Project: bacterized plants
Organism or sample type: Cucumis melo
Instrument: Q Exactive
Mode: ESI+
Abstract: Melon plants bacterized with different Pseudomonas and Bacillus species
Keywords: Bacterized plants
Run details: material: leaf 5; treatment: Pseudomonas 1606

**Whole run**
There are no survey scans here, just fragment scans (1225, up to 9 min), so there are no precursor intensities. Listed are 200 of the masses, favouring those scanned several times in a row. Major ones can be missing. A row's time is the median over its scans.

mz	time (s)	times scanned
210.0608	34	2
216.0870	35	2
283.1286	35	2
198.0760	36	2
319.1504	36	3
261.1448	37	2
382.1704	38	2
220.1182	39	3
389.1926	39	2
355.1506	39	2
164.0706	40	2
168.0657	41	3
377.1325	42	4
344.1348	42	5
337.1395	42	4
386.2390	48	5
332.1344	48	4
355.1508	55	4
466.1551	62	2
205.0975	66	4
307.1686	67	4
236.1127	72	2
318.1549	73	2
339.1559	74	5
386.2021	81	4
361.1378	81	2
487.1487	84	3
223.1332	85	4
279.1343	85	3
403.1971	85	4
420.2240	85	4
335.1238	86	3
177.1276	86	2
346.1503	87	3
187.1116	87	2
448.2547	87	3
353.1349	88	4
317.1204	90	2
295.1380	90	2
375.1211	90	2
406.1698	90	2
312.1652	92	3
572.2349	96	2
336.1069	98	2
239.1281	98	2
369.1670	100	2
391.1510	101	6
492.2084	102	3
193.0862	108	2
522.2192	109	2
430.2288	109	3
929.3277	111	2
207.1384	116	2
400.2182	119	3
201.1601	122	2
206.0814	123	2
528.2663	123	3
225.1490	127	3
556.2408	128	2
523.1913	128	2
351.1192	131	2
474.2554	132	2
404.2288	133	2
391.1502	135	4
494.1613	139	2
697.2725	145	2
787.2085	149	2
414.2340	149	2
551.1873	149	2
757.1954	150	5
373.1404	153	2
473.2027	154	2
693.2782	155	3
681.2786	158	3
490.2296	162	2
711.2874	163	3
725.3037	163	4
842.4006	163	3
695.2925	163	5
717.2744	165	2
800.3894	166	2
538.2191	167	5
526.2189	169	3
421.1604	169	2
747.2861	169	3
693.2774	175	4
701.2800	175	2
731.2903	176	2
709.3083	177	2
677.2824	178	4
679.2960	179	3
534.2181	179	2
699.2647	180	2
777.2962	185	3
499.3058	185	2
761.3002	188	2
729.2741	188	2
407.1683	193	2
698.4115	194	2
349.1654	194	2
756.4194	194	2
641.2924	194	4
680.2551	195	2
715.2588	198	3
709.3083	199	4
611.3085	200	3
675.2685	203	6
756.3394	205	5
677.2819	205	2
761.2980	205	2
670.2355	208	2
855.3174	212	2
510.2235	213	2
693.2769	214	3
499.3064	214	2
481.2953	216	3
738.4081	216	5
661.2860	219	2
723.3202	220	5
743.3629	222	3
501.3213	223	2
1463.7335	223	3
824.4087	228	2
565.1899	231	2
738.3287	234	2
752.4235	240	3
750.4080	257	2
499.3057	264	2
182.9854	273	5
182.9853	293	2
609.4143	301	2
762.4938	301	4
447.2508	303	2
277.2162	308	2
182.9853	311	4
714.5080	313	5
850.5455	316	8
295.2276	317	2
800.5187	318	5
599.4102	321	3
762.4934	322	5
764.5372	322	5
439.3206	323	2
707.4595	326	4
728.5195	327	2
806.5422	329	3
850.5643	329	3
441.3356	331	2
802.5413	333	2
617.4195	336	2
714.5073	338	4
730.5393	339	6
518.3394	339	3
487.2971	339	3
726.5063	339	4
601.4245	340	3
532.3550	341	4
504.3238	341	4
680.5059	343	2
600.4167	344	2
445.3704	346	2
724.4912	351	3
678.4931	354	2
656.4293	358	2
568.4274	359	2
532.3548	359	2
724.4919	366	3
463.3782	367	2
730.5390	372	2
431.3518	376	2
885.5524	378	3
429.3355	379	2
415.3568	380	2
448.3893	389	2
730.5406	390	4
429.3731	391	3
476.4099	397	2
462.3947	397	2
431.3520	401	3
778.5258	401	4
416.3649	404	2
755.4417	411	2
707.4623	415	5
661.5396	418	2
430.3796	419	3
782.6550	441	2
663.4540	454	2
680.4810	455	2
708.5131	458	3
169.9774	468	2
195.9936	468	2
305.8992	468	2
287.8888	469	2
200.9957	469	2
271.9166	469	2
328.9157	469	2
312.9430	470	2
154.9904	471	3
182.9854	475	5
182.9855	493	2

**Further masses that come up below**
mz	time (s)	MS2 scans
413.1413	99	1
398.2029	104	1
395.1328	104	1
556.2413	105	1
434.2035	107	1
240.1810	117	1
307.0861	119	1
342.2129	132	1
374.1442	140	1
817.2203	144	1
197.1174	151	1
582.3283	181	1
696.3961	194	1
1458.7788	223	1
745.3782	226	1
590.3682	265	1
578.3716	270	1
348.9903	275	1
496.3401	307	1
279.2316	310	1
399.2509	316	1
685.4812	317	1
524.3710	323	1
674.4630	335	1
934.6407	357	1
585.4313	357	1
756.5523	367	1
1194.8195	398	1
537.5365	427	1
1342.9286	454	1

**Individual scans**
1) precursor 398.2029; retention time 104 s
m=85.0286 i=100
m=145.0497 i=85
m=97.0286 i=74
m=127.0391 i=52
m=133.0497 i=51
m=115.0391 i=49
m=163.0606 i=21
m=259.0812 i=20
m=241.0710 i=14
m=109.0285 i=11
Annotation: Tentatively C=C(C)CCOC1OC(COC2OCC(O)C(O)C2O)C(O)C(O)C1O or a related isomer (C16H28O10, [M+NH4]+). (p = 0.52). Class: Fatty Acyls.
Peak assignments:
85.0286: C4H5O2+
97.0286: C5H5O2+
109.0285: C6H5O2+
115.0391: C5H7O3+
127.0391: C6H7O3+
133.0497: C5H9O4+
145.0497: C6H9O4+
163.0606: C6H11O5+
Candidates for C16H28O10 [M+NH4]+, with the chance of each:
C=C(C)CCOC1OC(COC2OCC(O)C(O)C2O)C(O)C(O)C1O (8%)
C=C(C)CCOC1OC(COC2OC(CO)C(O)C2O)C(O)C(O)C1O (5%)
CCC=CCOC1OC(COC2OCC(O)C(O)C2O)C(O)C(O)C1O (5%)
none of these (82%)

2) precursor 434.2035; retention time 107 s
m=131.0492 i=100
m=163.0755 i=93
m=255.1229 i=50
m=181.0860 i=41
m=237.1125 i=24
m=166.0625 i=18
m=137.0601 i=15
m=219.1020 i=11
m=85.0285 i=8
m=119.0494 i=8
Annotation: Tentatively COc1cc(C=CCO)ccc1OC(CO)COC1OC(CO)C(O)C(O)C1O or a related isomer (C19H28O10, [M+NH4]+). (p = 0.52).
Peak assignments:
85.0285: C4H5O2+
119.0494: C8H7O+
131.0492: C9H7O+
137.0601: C8H9O2+
163.0755: C10H11O2+
166.0625: C9H10O3+•
181.0860: C10H13O3+
219.1020: C13H15O3+
237.1125: C13H17O4+
255.1229: C13H19O5+
Candidates for C19H28O10 [M+NH4]+, with the chance of each:
COc1cc(C=CCO)ccc1OC(CO)COC1OC(CO)C(O)C(O)C1O (28%)
COc1cc(C=CCOC(CO)COC2OC(CO)C(O)C(O)C2O)ccc1O (13%)
none of these (59%)

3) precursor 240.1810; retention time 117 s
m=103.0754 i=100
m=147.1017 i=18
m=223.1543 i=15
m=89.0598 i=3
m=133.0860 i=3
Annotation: C10H22O5, seen as [M+NH4]+; assigned to Tetraglyme, COCCOCCOCCOCCOC. (p = 0.97). Class: Organooxygen compounds.
Peak assignments:
103.0754: C5H11O2+ (*CCOCCOC)
147.1017: C7H15O3+ (*CCOCCOCCOC)
223.1543: C10H23O5+ (NH3 lost)
Candidates for C10H22O5 [M+NH4]+, with the chance of each:
Tetraglyme, COCCOCCOCCOCCOC (97%)
none of these (3%)

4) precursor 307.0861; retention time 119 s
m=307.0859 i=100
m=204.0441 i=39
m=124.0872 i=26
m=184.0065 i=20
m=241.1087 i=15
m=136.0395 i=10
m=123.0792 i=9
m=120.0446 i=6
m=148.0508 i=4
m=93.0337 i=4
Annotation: Likely Cc1cc(C)nc(NS(=O)(=O)c2ccc(NC=O)cc2)n1 (C13H14N4O3S, [M+H]+). (p = 0.73).
Peak assignments:
93.0337: C6H5O+
120.0446: C7H6NO+ (*c1ccc(NC=O)cc1)
123.0792: C6H9N3+•
124.0872: C6H10N3+ (*Nc1nc(C)cc(C)n1)
136.0395: C7H6NO2+
148.0508: C7H6N3O+
184.0065: C7H6NO3S+ (*S(=O)(=O)c1ccc(NC=O)cc1)
204.0441: C6H10N3O3S+
241.1087: C13H13N4O+ (H2O2S lost)
307.0859: C13H15N4O3S+ precursor
Candidates for C13H14N4O3S [M+H]+, with the chance of each:
Cc1cc(C)nc(NS(=O)(=O)c2ccc(NC=O)cc2)n1 (73%)
none of these (27%)

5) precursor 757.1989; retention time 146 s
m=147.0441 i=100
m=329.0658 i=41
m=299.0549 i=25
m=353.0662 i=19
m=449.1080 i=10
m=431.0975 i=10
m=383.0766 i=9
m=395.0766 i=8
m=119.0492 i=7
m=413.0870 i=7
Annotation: Isoorientin 2''-[p-coumaroyl-(->6)-glucoside], O=C(C=Cc1ccc(O)cc1)OCC1OC(OC2C(c3c(O)cc4oc(-c5ccc(O)c(O)c5)cc(=O)c4c3O)OC(CO)C(O)C2O)C(O)C(O)C1O or a close isomer (C36H36O18, [M+H]+). (p = 0.99). Class: Flavonoids.
Peak assignments:
119.0492: C8H7O+
147.0441: C9H7O2+
299.0549: C16H11O6+
329.0658: C17H13O7+
353.0662: C19H13O7+
383.0766: C20H15O8+
395.0766: C21H15O8+
413.0870: C21H17O9+
431.0975: C21H19O10+
449.1080: C21H21O11+
Candidates for C36H36O18 [M+H]+, with the chance of each:
Isoorientin 2''-[p-coumaroyl-(->6)-glucoside], O=C(C=Cc1ccc(O)cc1)OCC1OC(OC2C(c3c(O)cc4oc(-c5ccc(O)c(O)c5)cc(=O)c4c3O)OC(CO)C(O)C2O)C(O)C(O)C1O (10%)
O=C(C=Cc1ccc(O)cc1)OCC1OC(Oc2cc3oc(-c4ccc(O)c(O)c4)cc(=O)c3c(O)c2C2OC(CO)C(O)C(O)C2O)C(O)C(O)C1O (in silico) (7%)
none of these (83%)

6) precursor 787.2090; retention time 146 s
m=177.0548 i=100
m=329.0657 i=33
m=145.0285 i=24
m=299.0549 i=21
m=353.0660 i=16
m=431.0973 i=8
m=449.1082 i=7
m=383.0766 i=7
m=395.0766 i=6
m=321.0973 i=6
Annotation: COc1cc(C=CC(=O)OCC2OC(OC3C(c4c(O)cc5oc(-c6ccc(O)c(O)c6)cc(=O)c5c4O)OC(CO)C(O)C3O)C(O)C(O)C2O)ccc1O or a close isomer (C37H38O19, [M+H]+). (p = 0.99). Class: Flavonoids.
Peak assignments:
145.0285: C9H5O2+
177.0548: C10H9O3+
299.0549: C16H11O6+
321.0973: C16H17O7+
329.0657: C17H13O7+
353.0660: C19H13O7+
383.0766: C20H15O8+
395.0766: C21H15O8+
431.0973: C21H19O10+
449.1082: C21H21O11+
Candidates for C37H38O19 [M+H]+, with the chance of each:
COc1cc(C=CC(=O)OCC2OC(OC3C(c4c(O)cc5oc(-c6ccc(O)c(O)c6)cc(=O)c5c4O)OC(CO)C(O)C3O)C(O)C(O)C2O)ccc1O (19%)
7-O-(6-feruoylglucosyl)isoorientin, COc1cc(C=CC(=O)OCC2OC(Oc3cc4oc(-c5ccc(O)c(O)c5)cc(=O)c4c(O)c3C3OC(CO)C(O)C(O)C3O)C(O)C(O)C2O)ccc1O (8%)
none of these (73%)

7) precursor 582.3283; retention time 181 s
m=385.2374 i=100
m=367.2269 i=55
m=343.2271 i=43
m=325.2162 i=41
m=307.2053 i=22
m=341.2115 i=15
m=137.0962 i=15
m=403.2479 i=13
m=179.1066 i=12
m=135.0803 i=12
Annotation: Tentatively CC(=O)C1C(O)CC2(C)C3CC=C4C(CC(OC5OC(CO)C(O)C(O)C5O)C(=O)C4(C)C)C3(C)C(=O)CC12C or a related isomer (C30H44O10, [M+NH4]+). (p = 0.51).
Peak assignments:
135.0803: C9H11O+
137.0962: C9H13O+
179.1066: C11H15O2+
307.2053: C22H27O+
325.2162: C22H29O2+
341.2115: C22H29O3+
343.2271: C22H31O3+
385.2374: C24H33O4+
403.2479: C24H35O5+
Candidates for C30H44O10 [M+NH4]+, with the chance of each:
CC(=O)C1C(O)CC2(C)C3CC=C4C(CC(OC5OC(CO)C(O)C(O)C5O)C(=O)C4(C)C)C3(C)C(=O)CC12C (39%)
none of these (61%)

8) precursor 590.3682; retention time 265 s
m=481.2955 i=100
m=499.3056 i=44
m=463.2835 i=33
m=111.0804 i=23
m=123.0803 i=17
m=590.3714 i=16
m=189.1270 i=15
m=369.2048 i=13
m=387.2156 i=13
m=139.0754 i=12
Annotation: [M+NH4]+ of C33H48O8; best candidate, uncertain: CCC(=O)OC(C)(C)C=CC(=O)C(C)(O)C1C(O)CC2(C)C3CC=C4C(CC(O)C(=O)C4(C)C)C3(C)C(=O)CC12C. (p = 0.62). Class: Steroids and steroid derivatives.
Peak assignments:
111.0804: C7H11O+
123.0803: C8H11O+
139.0754: C8H11O2+
189.1270: C13H17O+
369.2048: C23H29O4+
387.2156: C23H31O5+
463.2835: C30H39O4+
481.2955: C30H41O5+
499.3056: C30H43O6+ (C3H9NO2 lost)
590.3714: C33H52NO8+ precursor
Candidates for C33H48O8 [M+NH4]+, with the chance of each:
CCC(=O)OC(C)(C)C=CC(=O)C(C)(O)C1C(O)CC2(C)C3CC=C4C(CC(O)C(=O)C4(C)C)C3(C)C(=O)CC12C (62%)
none of these (38%)

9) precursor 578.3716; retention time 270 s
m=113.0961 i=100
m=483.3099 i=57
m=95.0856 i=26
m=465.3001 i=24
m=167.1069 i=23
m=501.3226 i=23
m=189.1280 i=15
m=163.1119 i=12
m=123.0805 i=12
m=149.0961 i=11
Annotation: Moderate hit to Dihydrocucurbitacin b, CC(=O)OC(C)(C)CCC(=O)C(C)(O)C1C(O)CC2(C)C3CC=C4C(CC(O)C(=O)C4(C)C)C3(C)C(=O)CC12C; C32H48O8 as [M+NH4]+. The formula is firmer than the structure.
Peak assignments:
95.0856: C7H11+
113.0961: C7H13O+
123.0805: C8H11O+
149.0961: C10H13O+
163.1119: C11H15O+
167.1069: C10H15O2+
189.1280: C13H17O+
465.3001: C30H41O4+
483.3099: C30H43O5+
501.3226: C30H45O6+ (C2H7NO2 lost)

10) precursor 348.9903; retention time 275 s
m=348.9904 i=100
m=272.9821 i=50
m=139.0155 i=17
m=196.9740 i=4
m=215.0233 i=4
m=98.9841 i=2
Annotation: [M+Na]+ of C9H18Cl3O4P; probably Tris(1-chloro-2-propyl)phosphate, CC(CCl)OP(=O)(OC(C)CCl)OC(C)CCl or a near isomer. (p = 0.76). Class: Organic phosphoric acids and derivatives.
Candidates for C9H18Cl3O4P [M+Na]+, with the chance of each:
Tris(1-chloro-2-propyl)phosphate, CC(CCl)OP(=O)(OC(C)CCl)OC(C)CCl (48%)
Tris(3-chloropropyl) phosphate, O=P(OCCCCl)(OCCCCl)OCCCCl (7%)
bis(1-chloropropan-2-yl) 2-chloropropyl phosphate, CC(Cl)COP(=O)(OC(C)CCl)OC(C)CCl (6%)
Tris(2-chloropropyl) phosphate, CC(Cl)COP(=O)(OCC(C)Cl)OCC(C)Cl (6%)
none of these (33%)

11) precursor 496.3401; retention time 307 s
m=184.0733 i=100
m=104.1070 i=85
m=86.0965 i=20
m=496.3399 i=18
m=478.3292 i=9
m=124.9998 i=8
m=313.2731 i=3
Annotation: [M+H]+ of LPC 16:0, C24H50NO7P (rule-based lipid annotation).
Peak assignments:
86.0965: C5H12N+
104.1070: C5H14NO+
124.9998: C2H6O4P+
184.0733: C5H15NO4P+
478.3292: C24H49NO6P+ (H2O lost)
496.3399: C24H51NO7P+ precursor

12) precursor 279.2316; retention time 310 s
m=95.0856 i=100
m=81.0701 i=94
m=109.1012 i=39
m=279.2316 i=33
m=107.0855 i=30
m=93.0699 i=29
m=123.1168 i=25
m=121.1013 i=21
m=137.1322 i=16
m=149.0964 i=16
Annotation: Likely the lipid FA 18:3 (C18H30O2, [M+H]+). (p = 0.83).
Peak assignments:
81.0701: C6H9+
93.0699: C7H9+
95.0856: C7H11+
107.0855: C8H11+
109.1012: C8H13+
121.1013: C9H13+
123.1168: C9H15+
137.1322: C10H17+
149.0964: C10H13O+
279.2316: C18H31O2+ precursor

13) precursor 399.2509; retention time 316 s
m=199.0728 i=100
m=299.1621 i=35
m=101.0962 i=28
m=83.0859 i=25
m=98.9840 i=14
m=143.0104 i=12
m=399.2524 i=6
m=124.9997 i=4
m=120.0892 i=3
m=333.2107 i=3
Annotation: [M+H]+, C18H39O7P, C(CCC)OCCOP(=O)(OCCOCCCC)OCCOCCCC, Tri(butoxyethyl)phosphate [level 2]. Compound class: Organic acids and derivatives / Organic phosphoric acids and derivatives.
Peak assignments:
83.0859: C6H11+
98.9840: H4O4P+
101.0962: C6H13O+ (*CCOCCCC)
124.9997: C2H6O4P+
143.0104: C2H8O5P+
199.0728: C6H16O5P+
299.1621: C12H28O6P+ (*OP(=O)(OCCOCCCC)OCCOCCCC)
399.2524: C18H40O7P+ precursor

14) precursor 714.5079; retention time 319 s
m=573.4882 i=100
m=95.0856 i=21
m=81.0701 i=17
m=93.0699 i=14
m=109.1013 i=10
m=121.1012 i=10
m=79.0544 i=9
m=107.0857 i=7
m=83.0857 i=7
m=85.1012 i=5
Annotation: phosphatidylethanolamine; PE 34:3; C39H72NO8P; [M+H]+.
Peak assignments:
79.0544: C6H7+
81.0701: C6H9+
83.0857: C6H11+
85.1012: C6H13+
93.0699: C7H9+
95.0856: C7H11+
107.0857: C8H11+
109.1013: C8H13+
121.1012: C9H13+
573.4882: C37H65O4+

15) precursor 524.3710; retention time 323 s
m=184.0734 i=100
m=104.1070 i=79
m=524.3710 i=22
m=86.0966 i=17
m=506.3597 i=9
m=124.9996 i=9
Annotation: LPC 18:0, C26H54NO7P, [M+H]+; lysophosphatidylcholine by its class-specific fragments.
Peak assignments:
86.0966: C5H12N+
104.1070: C5H14NO+
124.9996: C2H6O4P+
184.0734: C5H15NO4P+
506.3597: C26H53NO6P+ (H2O lost)
524.3710: C26H55NO7P+ precursor

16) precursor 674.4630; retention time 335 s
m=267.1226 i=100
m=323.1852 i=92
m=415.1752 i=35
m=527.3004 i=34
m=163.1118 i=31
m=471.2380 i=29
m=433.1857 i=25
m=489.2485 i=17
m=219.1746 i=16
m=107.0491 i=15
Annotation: Likely CC(C)(C)c1cc(CCC(=O)OCC(CO)(CO)COC(=O)CCc2cc(C(C)(C)C)c(O)c(C(C)(C)C)c2)cc(C(C)(C)C)c1O (C39H60O8, [M+NH4]+). (p = 0.77). Class: Benzene and substituted derivatives.
Peak assignments:
107.0491: C7H7O+ hydroxybenzyl
163.1118: C11H15O+
219.1746: C15H23O+ (*Cc1cc(C(C)(C)C)c(O)c(C(C)(C)C)c1)
267.1226: C14H19O5+
323.1852: C18H27O5+
433.1857: C23H29O8+
489.2485: C27H37O8+
Candidates for C39H60O8 [M+NH4]+, with the chance of each:
CC(C)(C)c1cc(CCC(=O)OCC(CO)(CO)COC(=O)CCc2cc(C(C)(C)C)c(O)c(C(C)(C)C)c2)cc(C(C)(C)C)c1O (77%)
none of these (23%)

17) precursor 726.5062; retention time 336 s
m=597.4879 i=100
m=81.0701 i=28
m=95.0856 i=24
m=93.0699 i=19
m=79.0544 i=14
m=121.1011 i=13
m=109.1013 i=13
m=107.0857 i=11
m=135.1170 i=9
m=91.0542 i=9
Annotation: Tentatively CCC=CCC=CCC=CCCCCCCCC(=O)OC(COC(=O)CCCCCCCC=CCC=CCCCCC)COP(=O)(O)OC or a related isomer (C40H69O8P, [M+NH4]+). (p = 0.66). Class: Glycerophospholipids.
Peak assignments:
79.0544: C6H7+
81.0701: C6H9+
91.0542: C7H7+
93.0699: C7H9+
95.0856: C7H11+
107.0857: C8H11+
109.1013: C8H13+
121.1011: C9H13+
135.1170: C10H15+

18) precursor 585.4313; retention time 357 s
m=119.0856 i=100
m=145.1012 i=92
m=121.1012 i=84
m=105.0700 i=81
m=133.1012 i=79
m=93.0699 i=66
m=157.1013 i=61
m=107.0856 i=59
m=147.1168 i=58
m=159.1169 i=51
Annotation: Tentative: Antheraxanthin (C40H56O3, [M+H]+), CC(C=CC=C(C)C=CC1=C(C)CC(O)CC1(C)C)=CC=CC=C(C)C=CC=C(C)C=CC12OC1(C)CC(O)CC2(C)C, or a close isomer.
Peak assignments:
93.0699: C7H9+
105.0700: C8H9+
107.0856: C8H11+
119.0856: C9H11+
121.1012: C9H13+
133.1012: C10H13+
145.1012: C11H13+
147.1168: C11H15+
157.1013: C12H13+
159.1169: C12H15+

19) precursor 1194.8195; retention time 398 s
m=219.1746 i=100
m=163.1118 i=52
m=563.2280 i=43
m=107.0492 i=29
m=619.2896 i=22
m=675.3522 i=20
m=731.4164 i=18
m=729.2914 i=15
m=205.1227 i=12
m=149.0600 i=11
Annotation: Likely Antioxidant 1010, CC(C)(C)c1cc(CCC(=O)OCC(COC(=O)CCc2cc(C(C)(C)C)c(O)c(C(C)(C)C)c2)(COC(=O)CCc2cc(C(C)(C)C)c(O)c(C(C)(C)C)c2)COC(=O)CCc2cc(C(C)(C)C)c(O)c(C(C)(C)C)c2)cc(C(C)(C)C)c1O (C73H108O12, [M+NH4]+). (p = 0.85).
Peak assignments:
107.0492: C7H7O+ hydroxybenzyl
149.0600: C9H9O2+
163.1118: C11H15O+
205.1227: C13H17O2+
219.1746: C15H23O+ (*Cc1cc(C(C)(C)C)c(O)c(C(C)(C)C)c1)
675.3522: C40H51O9+
729.2914: C41H45O12+
731.4164: C44H59O9+
Candidates for C73H108O12 [M+NH4]+, with the chance of each:
Antioxidant 1010, CC(C)(C)c1cc(CCC(=O)OCC(COC(=O)CCc2cc(C(C)(C)C)c(O)c(C(C)(C)C)c2)(COC(=O)CCc2cc(C(C)(C)C)c(O)c(C(C)(C)C)c2)COC(=O)CCc2cc(C(C)(C)C)c(O)c(C(C)(C)C)c2)cc(C(C)(C)C)c1O (85%)
none of these (15%)

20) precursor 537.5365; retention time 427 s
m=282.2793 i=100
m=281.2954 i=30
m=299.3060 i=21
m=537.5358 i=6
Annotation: [M+H]+ of C34H68N2O2; probably N-[2-(hexadecanoylamino)ethyl]hexadecanamide, CCCCCCCCCCCCCCCC(=O)NCCNC(=O)CCCCCCCCCCCCCCC or a near isomer. (p = 0.73). Class: Fatty Acyls.
Peak assignments:
281.2954: C18H37N2+
282.2793: C18H36NO+
299.3060: C18H39N2O+
537.5358: C34H69N2O2+ precursor

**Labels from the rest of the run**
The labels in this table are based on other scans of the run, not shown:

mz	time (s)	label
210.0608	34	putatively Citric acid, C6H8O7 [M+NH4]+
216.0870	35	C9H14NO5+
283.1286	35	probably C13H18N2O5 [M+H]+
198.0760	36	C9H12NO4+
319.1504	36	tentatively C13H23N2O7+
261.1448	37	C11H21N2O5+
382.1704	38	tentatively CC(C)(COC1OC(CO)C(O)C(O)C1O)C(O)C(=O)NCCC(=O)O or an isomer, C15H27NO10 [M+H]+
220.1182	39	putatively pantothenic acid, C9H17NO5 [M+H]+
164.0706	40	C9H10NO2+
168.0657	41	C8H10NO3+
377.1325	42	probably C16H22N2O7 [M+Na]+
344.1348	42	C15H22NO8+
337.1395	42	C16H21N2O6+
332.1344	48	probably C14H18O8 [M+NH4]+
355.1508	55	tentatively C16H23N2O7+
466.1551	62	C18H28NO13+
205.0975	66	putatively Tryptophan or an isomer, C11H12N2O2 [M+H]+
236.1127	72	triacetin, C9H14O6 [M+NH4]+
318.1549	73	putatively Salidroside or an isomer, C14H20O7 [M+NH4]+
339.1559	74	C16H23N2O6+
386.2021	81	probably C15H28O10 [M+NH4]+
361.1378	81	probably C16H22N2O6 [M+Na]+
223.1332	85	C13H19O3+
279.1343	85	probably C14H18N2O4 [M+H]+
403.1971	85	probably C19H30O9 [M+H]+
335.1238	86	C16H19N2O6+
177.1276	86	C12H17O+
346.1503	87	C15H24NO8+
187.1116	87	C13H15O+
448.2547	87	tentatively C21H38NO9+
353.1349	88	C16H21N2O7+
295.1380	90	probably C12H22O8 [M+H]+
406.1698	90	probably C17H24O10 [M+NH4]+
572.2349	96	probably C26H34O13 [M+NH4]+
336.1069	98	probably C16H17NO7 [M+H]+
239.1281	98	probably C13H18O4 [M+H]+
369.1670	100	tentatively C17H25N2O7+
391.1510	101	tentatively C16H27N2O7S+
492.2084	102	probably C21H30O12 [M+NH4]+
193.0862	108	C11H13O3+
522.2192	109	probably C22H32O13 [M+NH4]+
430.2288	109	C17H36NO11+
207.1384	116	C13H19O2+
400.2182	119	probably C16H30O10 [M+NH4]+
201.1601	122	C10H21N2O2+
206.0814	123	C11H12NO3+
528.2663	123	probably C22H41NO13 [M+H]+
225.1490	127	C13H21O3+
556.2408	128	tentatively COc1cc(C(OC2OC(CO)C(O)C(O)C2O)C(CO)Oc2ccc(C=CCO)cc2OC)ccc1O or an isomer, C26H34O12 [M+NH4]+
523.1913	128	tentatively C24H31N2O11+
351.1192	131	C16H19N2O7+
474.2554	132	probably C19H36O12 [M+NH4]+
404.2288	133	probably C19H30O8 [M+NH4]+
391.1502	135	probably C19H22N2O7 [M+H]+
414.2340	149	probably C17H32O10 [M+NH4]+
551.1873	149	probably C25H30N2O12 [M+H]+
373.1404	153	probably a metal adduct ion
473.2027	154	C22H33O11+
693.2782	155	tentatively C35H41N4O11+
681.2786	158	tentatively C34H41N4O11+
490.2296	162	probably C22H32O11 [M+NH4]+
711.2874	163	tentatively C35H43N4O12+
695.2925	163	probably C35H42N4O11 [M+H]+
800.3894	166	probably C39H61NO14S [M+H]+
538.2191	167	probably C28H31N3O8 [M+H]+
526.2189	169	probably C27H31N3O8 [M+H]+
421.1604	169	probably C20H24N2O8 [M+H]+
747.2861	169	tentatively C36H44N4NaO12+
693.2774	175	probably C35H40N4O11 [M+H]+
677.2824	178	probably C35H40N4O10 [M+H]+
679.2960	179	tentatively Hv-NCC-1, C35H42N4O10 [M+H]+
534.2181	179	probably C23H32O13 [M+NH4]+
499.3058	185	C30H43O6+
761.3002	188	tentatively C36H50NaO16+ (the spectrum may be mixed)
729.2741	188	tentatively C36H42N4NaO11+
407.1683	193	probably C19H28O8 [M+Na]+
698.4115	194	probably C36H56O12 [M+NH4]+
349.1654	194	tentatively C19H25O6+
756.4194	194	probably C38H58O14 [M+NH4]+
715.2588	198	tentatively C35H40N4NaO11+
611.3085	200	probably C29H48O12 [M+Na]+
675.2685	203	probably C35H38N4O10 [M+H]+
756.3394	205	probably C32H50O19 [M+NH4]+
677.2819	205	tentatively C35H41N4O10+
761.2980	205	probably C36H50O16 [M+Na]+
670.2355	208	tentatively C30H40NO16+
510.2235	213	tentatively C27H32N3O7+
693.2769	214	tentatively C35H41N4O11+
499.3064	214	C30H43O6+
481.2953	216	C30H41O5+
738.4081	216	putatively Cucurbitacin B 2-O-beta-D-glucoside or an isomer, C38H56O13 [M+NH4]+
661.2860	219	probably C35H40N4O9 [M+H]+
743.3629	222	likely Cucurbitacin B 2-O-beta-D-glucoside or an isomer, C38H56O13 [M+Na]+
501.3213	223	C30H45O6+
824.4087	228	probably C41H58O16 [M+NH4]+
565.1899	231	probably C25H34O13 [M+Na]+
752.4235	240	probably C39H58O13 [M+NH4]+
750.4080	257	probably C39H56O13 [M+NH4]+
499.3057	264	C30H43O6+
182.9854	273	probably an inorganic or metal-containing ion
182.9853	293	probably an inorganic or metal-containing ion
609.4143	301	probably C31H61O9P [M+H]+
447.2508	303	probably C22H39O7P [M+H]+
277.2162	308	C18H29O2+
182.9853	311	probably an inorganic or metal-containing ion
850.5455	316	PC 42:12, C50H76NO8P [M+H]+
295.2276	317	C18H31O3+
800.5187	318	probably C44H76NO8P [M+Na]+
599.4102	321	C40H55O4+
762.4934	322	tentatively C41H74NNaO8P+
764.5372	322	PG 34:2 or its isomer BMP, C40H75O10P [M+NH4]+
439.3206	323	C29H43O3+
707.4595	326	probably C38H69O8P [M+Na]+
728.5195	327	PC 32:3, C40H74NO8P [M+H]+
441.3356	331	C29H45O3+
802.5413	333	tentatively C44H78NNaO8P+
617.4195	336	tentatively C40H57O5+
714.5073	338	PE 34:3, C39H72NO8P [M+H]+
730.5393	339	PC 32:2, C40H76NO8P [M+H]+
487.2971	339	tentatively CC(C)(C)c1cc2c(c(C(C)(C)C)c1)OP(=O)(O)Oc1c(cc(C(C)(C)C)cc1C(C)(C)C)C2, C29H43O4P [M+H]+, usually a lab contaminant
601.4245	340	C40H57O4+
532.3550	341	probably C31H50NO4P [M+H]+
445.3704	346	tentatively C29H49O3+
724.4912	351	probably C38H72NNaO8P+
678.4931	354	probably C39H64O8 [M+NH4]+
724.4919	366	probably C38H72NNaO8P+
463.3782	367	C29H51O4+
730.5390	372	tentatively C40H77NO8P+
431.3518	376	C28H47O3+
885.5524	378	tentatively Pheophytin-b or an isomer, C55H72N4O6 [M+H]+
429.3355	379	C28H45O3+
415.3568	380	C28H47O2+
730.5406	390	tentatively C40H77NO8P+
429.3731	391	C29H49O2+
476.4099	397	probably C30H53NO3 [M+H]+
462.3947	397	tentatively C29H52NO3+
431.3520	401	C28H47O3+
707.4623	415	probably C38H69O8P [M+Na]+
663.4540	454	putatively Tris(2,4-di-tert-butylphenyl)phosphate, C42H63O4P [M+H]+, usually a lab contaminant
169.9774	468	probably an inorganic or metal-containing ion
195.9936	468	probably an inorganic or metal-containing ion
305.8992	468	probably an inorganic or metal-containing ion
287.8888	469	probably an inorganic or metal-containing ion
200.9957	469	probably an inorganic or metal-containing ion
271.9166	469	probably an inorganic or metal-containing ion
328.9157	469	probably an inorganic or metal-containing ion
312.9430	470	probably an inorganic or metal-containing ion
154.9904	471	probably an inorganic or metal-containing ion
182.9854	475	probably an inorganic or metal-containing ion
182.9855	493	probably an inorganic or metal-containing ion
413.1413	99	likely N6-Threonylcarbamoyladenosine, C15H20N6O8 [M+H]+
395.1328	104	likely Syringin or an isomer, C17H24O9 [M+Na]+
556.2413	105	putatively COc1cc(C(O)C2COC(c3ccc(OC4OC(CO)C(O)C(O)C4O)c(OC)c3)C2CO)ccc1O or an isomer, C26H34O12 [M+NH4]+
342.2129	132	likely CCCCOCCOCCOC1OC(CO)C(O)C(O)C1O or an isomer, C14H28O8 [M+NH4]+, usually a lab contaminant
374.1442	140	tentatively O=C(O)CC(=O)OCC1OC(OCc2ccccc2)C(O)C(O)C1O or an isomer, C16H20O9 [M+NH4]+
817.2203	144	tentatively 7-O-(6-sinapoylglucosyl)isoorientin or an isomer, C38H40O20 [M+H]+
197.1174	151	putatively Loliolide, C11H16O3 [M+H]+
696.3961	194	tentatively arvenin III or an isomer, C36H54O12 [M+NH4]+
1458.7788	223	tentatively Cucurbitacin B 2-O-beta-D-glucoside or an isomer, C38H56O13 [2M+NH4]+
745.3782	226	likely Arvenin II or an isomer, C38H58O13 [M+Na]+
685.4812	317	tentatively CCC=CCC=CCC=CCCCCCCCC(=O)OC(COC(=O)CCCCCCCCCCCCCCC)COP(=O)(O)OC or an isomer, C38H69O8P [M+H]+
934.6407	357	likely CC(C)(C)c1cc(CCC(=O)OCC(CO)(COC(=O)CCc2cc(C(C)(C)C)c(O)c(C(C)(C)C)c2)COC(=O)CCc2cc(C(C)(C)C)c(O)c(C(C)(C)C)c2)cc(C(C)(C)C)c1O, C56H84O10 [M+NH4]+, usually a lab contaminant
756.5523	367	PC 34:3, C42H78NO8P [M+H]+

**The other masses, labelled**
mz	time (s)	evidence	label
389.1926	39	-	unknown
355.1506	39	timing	probably [M+H]+ of the molecule that gives 377.1325 (C16H22N2O7)
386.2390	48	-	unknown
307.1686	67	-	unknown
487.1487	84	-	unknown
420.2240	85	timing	probably [M+NH4]+ of the molecule that gives 403.1971 (C19H30O9)
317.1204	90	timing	probably [M+Na]+ of the molecule that gives 295.1380 (C12H22O8)
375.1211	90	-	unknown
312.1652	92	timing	probably [M+NH4]+ of the molecule that gives 295.1380 (C12H22O8)
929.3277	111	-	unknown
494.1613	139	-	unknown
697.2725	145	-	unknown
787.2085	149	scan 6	COc1cc(C=CC(=O)OCC2OC(OC3C(c4c(O)cc5oc(-c6ccc(O)c(O)c6)cc(=O)c5c4O)OC(CO)C(O)C3O)C(O)C(O)C2O)ccc1O or an isomer, C37H38O19 [M+H]+
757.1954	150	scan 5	Isoorientin 2''-[p-coumaroyl-(->6)-glucoside] or an isomer, C36H36O18 [M+H]+
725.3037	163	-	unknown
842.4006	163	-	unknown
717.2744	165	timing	probably [M+Na]+ of the molecule that gives 695.2925 (C35H42N4O11)
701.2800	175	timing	probably [M+Na]+ of the molecule that gives 679.2960 (tentatively Hv-NCC-1)
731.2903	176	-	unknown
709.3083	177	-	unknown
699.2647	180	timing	probably [M+Na]+ of the molecule that gives 677.2824 (C35H40N4O10)
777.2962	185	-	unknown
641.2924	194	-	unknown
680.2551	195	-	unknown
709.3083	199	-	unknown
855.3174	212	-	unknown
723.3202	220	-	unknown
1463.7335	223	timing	probably [2M+Na]+ of the molecule that gives 743.3629 (likely Cucurbitacin B 2-O-beta-D-glucoside or an isomer)
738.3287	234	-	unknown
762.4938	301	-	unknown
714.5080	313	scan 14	PE 34:3, C39H72NO8P [M+H]+
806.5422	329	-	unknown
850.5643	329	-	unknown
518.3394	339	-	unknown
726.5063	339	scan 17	tentatively CCC=CCC=CCC=CCCCCCCCC(=O)OC(COC(=O)CCCCCCCC=CCC=CCCCCC)COP(=O)(O)OC or an isomer, C40H69O8P [M+NH4]+
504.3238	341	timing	probably [M+NH4]+ of the molecule that gives 487.2971 (C29H43O4P), usually a lab contaminant
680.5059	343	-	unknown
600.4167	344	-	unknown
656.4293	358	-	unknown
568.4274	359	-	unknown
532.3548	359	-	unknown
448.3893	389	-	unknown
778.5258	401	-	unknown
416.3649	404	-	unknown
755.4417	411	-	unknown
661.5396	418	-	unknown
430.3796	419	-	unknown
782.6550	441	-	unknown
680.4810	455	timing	probably [M+NH4]+ of the molecule that gives 663.4540 (putatively Tris(2,4-di-tert-butylphenyl)phosphate), usually a lab contaminant
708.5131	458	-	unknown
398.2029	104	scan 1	tentatively C=C(C)CCOC1OC(COC2OCC(O)C(O)C2O)C(O)C(O)C1O or an isomer, C16H28O10 [M+NH4]+
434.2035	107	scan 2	tentatively COc1cc(C=CCO)ccc1OC(CO)COC1OC(CO)C(O)C(O)C1O or an isomer, C19H28O10 [M+NH4]+
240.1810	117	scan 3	Tetraglyme, C10H22O5 [M+NH4]+, usually a lab contaminant
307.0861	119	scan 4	likely Cc1cc(C)nc(NS(=O)(=O)c2ccc(NC=O)cc2)n1, C13H14N4O3S [M+H]+
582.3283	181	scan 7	tentatively CC(=O)C1C(O)CC2(C)C3CC=C4C(CC(OC5OC(CO)C(O)C(O)C5O)C(=O)C4(C)C)C3(C)C(=O)CC12C or an isomer, C30H44O10 [M+NH4]+
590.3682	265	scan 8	tentatively CCC(=O)OC(C)(C)C=CC(=O)C(C)(O)C1C(O)CC2(C)C3CC=C4C(CC(O)C(=O)C4(C)C)C3(C)C(=O)CC12C, C33H48O8 [M+NH4]+
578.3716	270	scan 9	tentatively Dihydrocucurbitacin b or an isomer, C32H48O8 [M+NH4]+
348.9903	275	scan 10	likely Tris(1-chloro-2-propyl)phosphate or an isomer, C9H18Cl3O4P [M+Na]+, usually a lab contaminant
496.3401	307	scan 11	LPC 16:0, C24H50NO7P [M+H]+
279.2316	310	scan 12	likely FA 18:3, C18H30O2 [M+H]+
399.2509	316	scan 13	putatively Tri(butoxyethyl)phosphate, C18H39O7P [M+H]+, usually a lab contaminant
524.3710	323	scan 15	LPC 18:0, C26H54NO7P [M+H]+
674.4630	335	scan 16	likely CC(C)(C)c1cc(CCC(=O)OCC(CO)(CO)COC(=O)CCc2cc(C(C)(C)C)c(O)c(C(C)(C)C)c2)cc(C(C)(C)C)c1O, C39H60O8 [M+NH4]+, usually a lab contaminant
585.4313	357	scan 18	tentatively Antheraxanthin or an isomer, C40H56O3 [M+H]+
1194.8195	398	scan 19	likely Antioxidant 1010, C73H108O12 [M+NH4]+, usually a lab contaminant
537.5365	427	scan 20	likely N-[2-(hexadecanoylamino)ethyl]hexadecanamide or an isomer, C34H68N2O2 [M+H]+, usually a lab contaminant
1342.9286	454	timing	probably [2M+NH4]+ of the molecule that gives 663.4540 (putatively Tris(2,4-di-tert-butylphenyl)phosphate), usually a lab contaminant

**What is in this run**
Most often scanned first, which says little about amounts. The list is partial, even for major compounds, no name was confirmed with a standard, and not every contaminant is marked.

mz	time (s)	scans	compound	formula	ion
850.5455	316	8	PC 42:12	C50H76NO8P	[M+H]+
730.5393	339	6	PC 32:2	C40H76NO8P	[M+H]+
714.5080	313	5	PE 34:3	C39H72NO8P	[M+H]+
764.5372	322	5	PG 34:2 or its isomer BMP	C40H75O10P	[M+NH4]+
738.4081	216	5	putatively Cucurbitacin B 2-O-beta-D-glucoside or an isomer	C38H56O13	[M+NH4]+
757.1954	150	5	Isoorientin 2''-[p-coumaroyl-(->6)-glucoside] or an isomer	C36H36O18	[M+H]+
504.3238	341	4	tentatively CC(C)(C)c1cc2c(c(C(C)(C)C)c1)OP(=O)(O)Oc1c(cc(C(C)(C)C)cc1C(C)(C)C)C2, usually a lab contaminant	C29H43O4P	probably [M+NH4]+
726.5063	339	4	tentatively CCC=CCC=CCC=CCCCCCCCC(=O)OC(COC(=O)CCCCCCCC=CCC=CCCCCC)COP(=O)(O)OC or an isomer	C40H69O8P	[M+NH4]+
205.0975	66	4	putatively Tryptophan or an isomer	C11H12N2O2	[M+H]+
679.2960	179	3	tentatively Hv-NCC-1	C35H42N4O10	[M+H]+
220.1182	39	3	putatively pantothenic acid	C9H17NO5	[M+H]+
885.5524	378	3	tentatively Pheophytin-b or an isomer	C55H72N4O6	[M+H]+
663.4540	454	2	putatively Tris(2,4-di-tert-butylphenyl)phosphate, usually a lab contaminant	C42H63O4P	[M+H]+
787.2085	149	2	COc1cc(C=CC(=O)OCC2OC(OC3C(c4c(O)cc5oc(-c6ccc(O)c(O)c6)cc(=O)c5c4O)OC(CO)C(O)C3O)C(O)C(O)C2O)ccc1O or an isomer	C37H38O19	[M+H]+
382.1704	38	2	tentatively CC(C)(COC1OC(CO)C(O)C(O)C1O)C(O)C(=O)NCCC(=O)O or an isomer	C15H27NO10	[M+H]+
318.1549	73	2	putatively Salidroside or an isomer	C14H20O7	[M+NH4]+
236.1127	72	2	triacetin	C9H14O6	[M+NH4]+
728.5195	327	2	PC 32:3	C40H74NO8P	[M+H]+
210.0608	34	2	putatively Citric acid	C6H8O7	[M+NH4]+
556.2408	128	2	tentatively COc1cc(C(OC2OC(CO)C(O)C(O)C2O)C(CO)Oc2ccc(C=CCO)cc2OC)ccc1O or an isomer	C26H34O12	[M+NH4]+
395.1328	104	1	likely Syringin or an isomer	C17H24O9	[M+Na]+
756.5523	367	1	PC 34:3	C42H78NO8P	[M+H]+
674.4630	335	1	likely CC(C)(C)c1cc(CCC(=O)OCC(CO)(CO)COC(=O)CCc2cc(C(C)(C)C)c(O)c(C(C)(C)C)c2)cc(C(C)(C)C)c1O, usually a lab contaminant	C39H60O8	[M+NH4]+
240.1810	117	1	Tetraglyme, usually a lab contaminant	C10H22O5	[M+NH4]+
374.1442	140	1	tentatively O=C(O)CC(=O)OCC1OC(OCc2ccccc2)C(O)C(O)C1O or an isomer	C16H20O9	[M+NH4]+
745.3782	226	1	likely Arvenin II or an isomer	C38H58O13	[M+Na]+
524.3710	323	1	LPC 18:0	C26H54NO7P	[M+H]+
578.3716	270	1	tentatively Dihydrocucurbitacin b or an isomer	C32H48O8	[M+NH4]+
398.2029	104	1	tentatively C=C(C)CCOC1OC(COC2OCC(O)C(O)C2O)C(O)C(O)C1O or an isomer	C16H28O10	[M+NH4]+
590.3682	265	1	tentatively CCC(=O)OC(C)(C)C=CC(=O)C(C)(O)C1C(O)CC2(C)C3CC=C4C(CC(O)C(=O)C4(C)C)C3(C)C(=O)CC12C	C33H48O8	[M+NH4]+
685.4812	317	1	tentatively CCC=CCC=CCC=CCCCCCCCC(=O)OC(COC(=O)CCCCCCCCCCCCCCC)COP(=O)(O)OC or an isomer	C38H69O8P	[M+H]+
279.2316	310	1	likely FA 18:3	C18H30O2	[M+H]+
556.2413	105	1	putatively COc1cc(C(O)C2COC(c3ccc(OC4OC(CO)C(O)C(O)C4O)c(OC)c3)C2CO)ccc1O or an isomer	C26H34O12	[M+NH4]+
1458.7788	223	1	tentatively Cucurbitacin B 2-O-beta-D-glucoside or an isomer	C38H56O13	[2M+NH4]+
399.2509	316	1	putatively Tri(butoxyethyl)phosphate, usually a lab contaminant	C18H39O7P	[M+H]+
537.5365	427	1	likely N-[2-(hexadecanoylamino)ethyl]hexadecanamide or an isomer, usually a lab contaminant	C34H68N2O2	[M+H]+
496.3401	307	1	LPC 16:0	C24H50NO7P	[M+H]+
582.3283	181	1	tentatively CC(=O)C1C(O)CC2(C)C3CC=C4C(CC(OC5OC(CO)C(O)C(O)C5O)C(=O)C4(C)C)C3(C)C(=O)CC12C or an isomer	C30H44O10	[M+NH4]+
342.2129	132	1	likely CCCCOCCOCCOC1OC(CO)C(O)C(O)C1O or an isomer, usually a lab contaminant	C14H28O8	[M+NH4]+
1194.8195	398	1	likely Antioxidant 1010, usually a lab contaminant	C73H108O12	[M+NH4]+
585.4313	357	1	tentatively Antheraxanthin or an isomer	C40H56O3	[M+H]+
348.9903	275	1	likely Tris(1-chloro-2-propyl)phosphate or an isomer, usually a lab contaminant	C9H18Cl3O4P	[M+Na]+
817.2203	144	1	tentatively 7-O-(6-sinapoylglucosyl)isoorientin or an isomer	C38H40O20	[M+H]+
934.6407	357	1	likely CC(C)(C)c1cc(CCC(=O)OCC(CO)(COC(=O)CCc2cc(C(C)(C)C)c(O)c(C(C)(C)C)c2)COC(=O)CCc2cc(C(C)(C)C)c(O)c(C(C)(C)C)c2)cc(C(C)(C)C)c1O, usually a lab contaminant	C56H84O10	[M+NH4]+
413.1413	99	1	likely N6-Threonylcarbamoyladenosine	C15H20N6O8	[M+H]+
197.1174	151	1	putatively Loliolide	C11H16O3	[M+H]+
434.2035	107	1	tentatively COc1cc(C=CCO)ccc1OC(CO)COC1OC(CO)C(O)C(O)C1O or an isomer	C19H28O10	[M+NH4]+
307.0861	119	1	likely Cc1cc(C)nc(NS(=O)(=O)c2ccc(NC=O)cc2)n1	C13H14N4O3S	[M+H]+
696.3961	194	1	tentatively arvenin III or an isomer	C36H54O12	[M+NH4]+